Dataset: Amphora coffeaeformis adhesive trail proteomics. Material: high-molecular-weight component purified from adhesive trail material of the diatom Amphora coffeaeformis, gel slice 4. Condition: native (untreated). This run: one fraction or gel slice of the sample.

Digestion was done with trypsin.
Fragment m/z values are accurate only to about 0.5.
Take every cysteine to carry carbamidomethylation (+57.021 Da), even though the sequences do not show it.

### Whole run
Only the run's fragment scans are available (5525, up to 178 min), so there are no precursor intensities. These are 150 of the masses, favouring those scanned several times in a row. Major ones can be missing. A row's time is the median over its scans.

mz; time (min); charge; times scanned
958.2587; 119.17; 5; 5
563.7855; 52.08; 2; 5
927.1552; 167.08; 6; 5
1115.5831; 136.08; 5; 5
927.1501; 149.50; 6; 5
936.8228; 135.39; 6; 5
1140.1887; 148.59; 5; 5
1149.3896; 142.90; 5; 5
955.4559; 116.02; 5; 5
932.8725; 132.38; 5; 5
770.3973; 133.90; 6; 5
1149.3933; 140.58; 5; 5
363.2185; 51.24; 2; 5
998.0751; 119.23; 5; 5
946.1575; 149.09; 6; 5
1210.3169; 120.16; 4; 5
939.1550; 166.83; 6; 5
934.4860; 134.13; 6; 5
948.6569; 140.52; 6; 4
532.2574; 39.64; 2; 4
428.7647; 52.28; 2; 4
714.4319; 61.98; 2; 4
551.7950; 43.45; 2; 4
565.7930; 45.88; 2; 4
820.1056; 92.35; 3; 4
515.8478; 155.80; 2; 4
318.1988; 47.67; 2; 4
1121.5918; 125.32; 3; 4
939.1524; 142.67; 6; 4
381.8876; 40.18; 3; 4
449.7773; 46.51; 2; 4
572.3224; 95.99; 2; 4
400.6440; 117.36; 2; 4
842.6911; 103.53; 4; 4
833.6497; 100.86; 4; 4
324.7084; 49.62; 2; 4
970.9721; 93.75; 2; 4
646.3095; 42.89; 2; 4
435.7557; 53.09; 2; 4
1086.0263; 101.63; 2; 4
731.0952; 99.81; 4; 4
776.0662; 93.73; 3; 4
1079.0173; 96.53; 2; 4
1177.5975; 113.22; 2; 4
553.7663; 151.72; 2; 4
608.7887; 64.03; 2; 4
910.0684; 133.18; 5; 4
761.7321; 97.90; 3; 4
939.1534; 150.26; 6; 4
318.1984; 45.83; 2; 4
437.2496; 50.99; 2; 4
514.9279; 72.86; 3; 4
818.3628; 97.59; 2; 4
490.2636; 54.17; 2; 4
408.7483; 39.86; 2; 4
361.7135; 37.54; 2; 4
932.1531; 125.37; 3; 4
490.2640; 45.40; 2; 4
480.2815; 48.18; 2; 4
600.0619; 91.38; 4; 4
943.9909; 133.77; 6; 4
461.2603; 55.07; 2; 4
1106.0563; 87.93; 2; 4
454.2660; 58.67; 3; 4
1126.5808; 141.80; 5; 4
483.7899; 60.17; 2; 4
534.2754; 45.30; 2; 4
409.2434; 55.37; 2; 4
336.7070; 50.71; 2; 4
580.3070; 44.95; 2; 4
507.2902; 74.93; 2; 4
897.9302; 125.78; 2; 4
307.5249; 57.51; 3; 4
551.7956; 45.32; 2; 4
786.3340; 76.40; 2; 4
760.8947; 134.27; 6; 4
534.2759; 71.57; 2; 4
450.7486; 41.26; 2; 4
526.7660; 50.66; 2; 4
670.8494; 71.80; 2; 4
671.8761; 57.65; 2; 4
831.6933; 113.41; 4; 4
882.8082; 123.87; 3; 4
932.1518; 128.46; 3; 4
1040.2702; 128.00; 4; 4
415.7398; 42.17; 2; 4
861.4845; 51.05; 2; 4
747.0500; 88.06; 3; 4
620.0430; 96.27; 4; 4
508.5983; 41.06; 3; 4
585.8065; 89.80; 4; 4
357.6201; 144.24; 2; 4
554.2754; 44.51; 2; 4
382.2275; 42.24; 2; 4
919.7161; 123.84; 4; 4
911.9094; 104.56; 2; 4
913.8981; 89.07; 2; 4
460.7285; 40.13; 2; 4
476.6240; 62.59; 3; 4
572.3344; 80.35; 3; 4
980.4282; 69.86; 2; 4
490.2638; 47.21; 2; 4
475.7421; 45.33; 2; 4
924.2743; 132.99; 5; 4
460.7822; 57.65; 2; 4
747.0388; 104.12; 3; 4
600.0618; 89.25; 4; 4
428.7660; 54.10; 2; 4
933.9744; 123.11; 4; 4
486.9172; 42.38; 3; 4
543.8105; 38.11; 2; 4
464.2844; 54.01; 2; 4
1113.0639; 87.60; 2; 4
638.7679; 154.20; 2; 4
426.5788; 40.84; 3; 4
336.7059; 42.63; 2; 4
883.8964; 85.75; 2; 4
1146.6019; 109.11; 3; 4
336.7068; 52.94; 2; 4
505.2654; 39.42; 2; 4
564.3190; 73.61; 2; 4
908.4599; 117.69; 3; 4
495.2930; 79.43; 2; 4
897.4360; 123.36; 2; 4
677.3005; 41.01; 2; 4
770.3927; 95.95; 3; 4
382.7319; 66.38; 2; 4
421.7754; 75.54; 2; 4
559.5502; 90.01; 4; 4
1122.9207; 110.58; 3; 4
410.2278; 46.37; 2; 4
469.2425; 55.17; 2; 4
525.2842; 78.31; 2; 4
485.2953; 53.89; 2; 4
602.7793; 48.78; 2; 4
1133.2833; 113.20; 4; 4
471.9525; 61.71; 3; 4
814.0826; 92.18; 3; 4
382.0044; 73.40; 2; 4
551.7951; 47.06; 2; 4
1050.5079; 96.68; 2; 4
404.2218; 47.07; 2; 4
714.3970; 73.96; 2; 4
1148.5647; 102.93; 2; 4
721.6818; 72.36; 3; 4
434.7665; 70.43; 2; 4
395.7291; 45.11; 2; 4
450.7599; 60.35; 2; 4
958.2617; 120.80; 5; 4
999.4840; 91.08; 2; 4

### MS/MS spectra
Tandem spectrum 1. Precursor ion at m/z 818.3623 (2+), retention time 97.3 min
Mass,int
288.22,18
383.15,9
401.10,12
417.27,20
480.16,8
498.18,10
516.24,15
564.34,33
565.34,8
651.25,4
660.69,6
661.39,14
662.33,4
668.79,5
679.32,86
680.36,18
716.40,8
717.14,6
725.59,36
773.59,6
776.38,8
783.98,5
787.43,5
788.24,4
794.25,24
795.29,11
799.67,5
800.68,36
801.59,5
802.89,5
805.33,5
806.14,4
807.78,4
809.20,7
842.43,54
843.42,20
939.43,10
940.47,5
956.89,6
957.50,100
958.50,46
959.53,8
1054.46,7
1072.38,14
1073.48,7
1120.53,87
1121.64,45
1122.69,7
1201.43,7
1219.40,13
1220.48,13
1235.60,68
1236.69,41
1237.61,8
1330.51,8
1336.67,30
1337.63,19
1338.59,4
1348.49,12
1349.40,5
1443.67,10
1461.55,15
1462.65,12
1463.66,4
Peak annotations: 288.22 (y2), 383.15 (b4-H2O), 401.10 (b4), 417.27 (y3), 498.18 (b5-H2O), 516.24 (b5), 564.34 (y4), 565.34 (y4 isotope), 651.25 (a6), 661.39 (y5-H2O or b6-H2O), 668.79 (y10++), 679.32 (y5 or b6), 716.40 (y11-H2O++), 725.59 (y11++), 776.38 (b7-H2O), 794.25 (b7), 795.29 (b7 isotope), 842.43 (y6), 843.42 (y6 isotope), 939.43 (b8-H2O or y7-H2O), 957.50 (y7), 958.50 (y7 isotope), 1054.46 (b9-H2O), 1072.38 (b9), 1073.48 (b9 isotope), 1120.53 (y8), 1121.64 (y8 isotope), 1201.43 (b10-H2O), 1219.40 (b10), 1235.60 (y9), 1236.69 (y9 isotope), 1330.51 (b11-H2O), 1336.67 (y10), 1337.63 (y10 isotope), 1348.49 (b11), 1349.40 (b11 isotope), 1443.67 (b12-H2O), 1461.55 (b12), 1462.65 (b12 isotope)
Ranking:
1) ADLTDYDYDFEIR 0.99
From: VWFD domain-containing protein (A0A516EZ61)

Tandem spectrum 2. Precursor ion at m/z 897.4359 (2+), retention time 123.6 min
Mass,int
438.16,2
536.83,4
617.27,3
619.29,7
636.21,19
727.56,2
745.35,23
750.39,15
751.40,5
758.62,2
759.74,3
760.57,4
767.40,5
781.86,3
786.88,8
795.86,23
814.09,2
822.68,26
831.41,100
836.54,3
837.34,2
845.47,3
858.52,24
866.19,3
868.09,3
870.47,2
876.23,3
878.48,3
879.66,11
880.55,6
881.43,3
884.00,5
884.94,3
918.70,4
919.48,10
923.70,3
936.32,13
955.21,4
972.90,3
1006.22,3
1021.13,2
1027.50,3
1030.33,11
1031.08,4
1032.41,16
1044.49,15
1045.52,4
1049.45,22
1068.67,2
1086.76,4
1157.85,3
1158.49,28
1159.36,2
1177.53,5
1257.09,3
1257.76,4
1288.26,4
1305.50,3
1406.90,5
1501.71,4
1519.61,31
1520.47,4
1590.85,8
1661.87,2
Peak annotations: 617.27 (y6), 619.29 (b5-NH3), 636.21 (b5), 745.35 (y7), 750.39 (b6), 751.40 (b6 isotope), 858.52 (y8), 919.48 (b7-NH3), 936.32 (b7), 1027.50 (y9-NH3), 1032.41 (b8-NH3), 1044.49 (y9), 1045.52 (y9 isotope), 1049.45 (b8), 1158.49 (y10), 1177.53 (b9), 1257.76 (y11), 1305.50 (b10), 1501.71 (b12-H2O), 1519.61 (b12), 1520.47 (b12 isotope), 1590.85 (b13), 1661.87 (b14)
Ranking:
1) VCNYVNWIQQTIAAN 0.99
From: Trypsin (P00761, Sus scrofa), a common contaminant

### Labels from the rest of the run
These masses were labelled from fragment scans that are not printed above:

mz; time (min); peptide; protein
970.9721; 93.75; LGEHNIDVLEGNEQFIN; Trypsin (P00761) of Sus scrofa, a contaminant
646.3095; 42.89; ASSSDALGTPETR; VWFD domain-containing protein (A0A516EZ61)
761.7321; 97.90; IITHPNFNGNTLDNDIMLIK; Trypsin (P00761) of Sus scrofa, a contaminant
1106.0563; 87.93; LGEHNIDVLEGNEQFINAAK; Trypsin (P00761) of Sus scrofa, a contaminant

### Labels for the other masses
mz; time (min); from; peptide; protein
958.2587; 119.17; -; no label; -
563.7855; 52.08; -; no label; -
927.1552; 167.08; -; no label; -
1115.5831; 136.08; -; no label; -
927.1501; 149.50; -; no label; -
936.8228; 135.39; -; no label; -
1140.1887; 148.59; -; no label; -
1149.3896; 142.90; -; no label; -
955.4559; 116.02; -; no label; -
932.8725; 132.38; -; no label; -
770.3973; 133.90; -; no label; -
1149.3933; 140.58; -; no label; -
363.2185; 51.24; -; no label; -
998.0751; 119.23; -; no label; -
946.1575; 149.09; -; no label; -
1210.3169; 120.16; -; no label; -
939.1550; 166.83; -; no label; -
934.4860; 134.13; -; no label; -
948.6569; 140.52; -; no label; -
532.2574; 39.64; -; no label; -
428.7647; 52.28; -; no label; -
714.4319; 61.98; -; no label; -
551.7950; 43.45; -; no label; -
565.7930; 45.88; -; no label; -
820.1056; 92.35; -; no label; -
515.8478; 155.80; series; likely an ethoxylated polymer, one of a series with steps of C2H4O; -
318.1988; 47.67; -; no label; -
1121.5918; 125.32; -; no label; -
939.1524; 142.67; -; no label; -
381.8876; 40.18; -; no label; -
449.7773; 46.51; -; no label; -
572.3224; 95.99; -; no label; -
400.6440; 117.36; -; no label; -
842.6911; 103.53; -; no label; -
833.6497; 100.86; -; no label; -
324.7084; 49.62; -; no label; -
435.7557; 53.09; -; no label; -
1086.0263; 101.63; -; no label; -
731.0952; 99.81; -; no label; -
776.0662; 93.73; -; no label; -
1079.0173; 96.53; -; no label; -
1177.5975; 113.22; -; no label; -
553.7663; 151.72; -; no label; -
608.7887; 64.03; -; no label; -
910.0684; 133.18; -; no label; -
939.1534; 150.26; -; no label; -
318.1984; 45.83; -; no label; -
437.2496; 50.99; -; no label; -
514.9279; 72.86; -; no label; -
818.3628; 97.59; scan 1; ADLTDYDYDFEIR; VWFD domain-containing protein (A0A516EZ61)
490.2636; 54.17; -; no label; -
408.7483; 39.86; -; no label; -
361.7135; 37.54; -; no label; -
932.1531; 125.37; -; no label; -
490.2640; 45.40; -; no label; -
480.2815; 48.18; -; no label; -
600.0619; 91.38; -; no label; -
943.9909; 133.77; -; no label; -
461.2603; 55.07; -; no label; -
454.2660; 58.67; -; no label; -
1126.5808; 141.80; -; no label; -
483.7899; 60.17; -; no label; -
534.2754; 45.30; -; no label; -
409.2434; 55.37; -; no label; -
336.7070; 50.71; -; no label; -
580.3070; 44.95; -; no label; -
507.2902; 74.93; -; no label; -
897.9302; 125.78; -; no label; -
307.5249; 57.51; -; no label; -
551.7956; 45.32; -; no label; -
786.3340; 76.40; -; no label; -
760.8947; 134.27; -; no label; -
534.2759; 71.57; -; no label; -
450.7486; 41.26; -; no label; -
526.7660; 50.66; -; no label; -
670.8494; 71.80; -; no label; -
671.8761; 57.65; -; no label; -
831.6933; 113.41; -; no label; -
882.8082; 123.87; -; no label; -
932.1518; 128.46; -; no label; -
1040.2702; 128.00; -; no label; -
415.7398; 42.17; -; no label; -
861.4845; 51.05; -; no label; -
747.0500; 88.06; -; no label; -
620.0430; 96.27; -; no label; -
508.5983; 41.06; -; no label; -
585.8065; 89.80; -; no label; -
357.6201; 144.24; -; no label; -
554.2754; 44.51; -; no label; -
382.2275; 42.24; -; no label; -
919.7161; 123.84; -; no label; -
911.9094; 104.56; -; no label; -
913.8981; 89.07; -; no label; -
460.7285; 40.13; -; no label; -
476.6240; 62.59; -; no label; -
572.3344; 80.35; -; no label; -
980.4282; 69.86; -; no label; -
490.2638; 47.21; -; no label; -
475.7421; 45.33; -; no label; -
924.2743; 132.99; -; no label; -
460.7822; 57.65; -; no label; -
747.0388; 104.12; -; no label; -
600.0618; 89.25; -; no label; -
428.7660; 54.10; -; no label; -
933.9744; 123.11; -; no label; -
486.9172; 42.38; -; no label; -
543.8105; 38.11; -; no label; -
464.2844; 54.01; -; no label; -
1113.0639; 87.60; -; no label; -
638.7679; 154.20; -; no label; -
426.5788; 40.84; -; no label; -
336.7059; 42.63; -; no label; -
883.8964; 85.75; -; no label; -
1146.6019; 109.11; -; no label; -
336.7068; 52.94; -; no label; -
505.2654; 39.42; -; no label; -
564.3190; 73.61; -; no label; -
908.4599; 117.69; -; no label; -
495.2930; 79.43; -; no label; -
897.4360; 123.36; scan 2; VCNYVNWIQQTIAAN; Trypsin (P00761) of Sus scrofa, a contaminant
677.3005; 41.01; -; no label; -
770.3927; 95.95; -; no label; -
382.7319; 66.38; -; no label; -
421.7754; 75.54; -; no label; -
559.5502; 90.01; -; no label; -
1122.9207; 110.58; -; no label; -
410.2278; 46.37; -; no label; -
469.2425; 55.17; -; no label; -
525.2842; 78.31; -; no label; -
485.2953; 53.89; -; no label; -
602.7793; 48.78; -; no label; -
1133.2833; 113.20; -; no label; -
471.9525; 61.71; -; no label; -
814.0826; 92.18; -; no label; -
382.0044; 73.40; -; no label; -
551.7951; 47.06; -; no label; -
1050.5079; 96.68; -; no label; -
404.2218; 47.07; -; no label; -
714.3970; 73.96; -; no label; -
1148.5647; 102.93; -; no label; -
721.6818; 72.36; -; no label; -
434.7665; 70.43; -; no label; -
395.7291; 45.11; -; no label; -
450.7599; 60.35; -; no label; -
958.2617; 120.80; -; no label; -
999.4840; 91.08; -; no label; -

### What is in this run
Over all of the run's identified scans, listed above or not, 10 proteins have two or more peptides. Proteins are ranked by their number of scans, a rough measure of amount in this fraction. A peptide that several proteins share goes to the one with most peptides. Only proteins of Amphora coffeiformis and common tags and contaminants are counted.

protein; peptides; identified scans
Trypsin (P00761, Sus scrofa), a common contaminant; 14; 96
VWFD domain-containing protein (A0A516EZ61); 4; 15
Keratin, type II cytoskeletal 2 epidermal (KRT2, P35908, Homo sapiens), a common contaminant; 4; 8
Keratin, type II cytoskeletal 1 (KRT1, P04264, Homo sapiens), a common contaminant; 5; 7
VWFD domain-containing protein (A0A516EZ43); 4; 7
Keratin, type I cytoskeletal 10 (KRT10, P13645, Homo sapiens), a common contaminant; 3; 6
VWFD domain-containing protein (A0A516EZ45); 2; 5
VWFD domain-containing protein (A0A516EZ46); 2; 5
E2 ubiquitin-conjugating enzyme (ACOF00016_LOCUS14247, A0A7S3LB23); 2; 3
ATP synthase subunit beta (ACOF00016_LOCUS10512, A0A7S3P4X2); 2; 2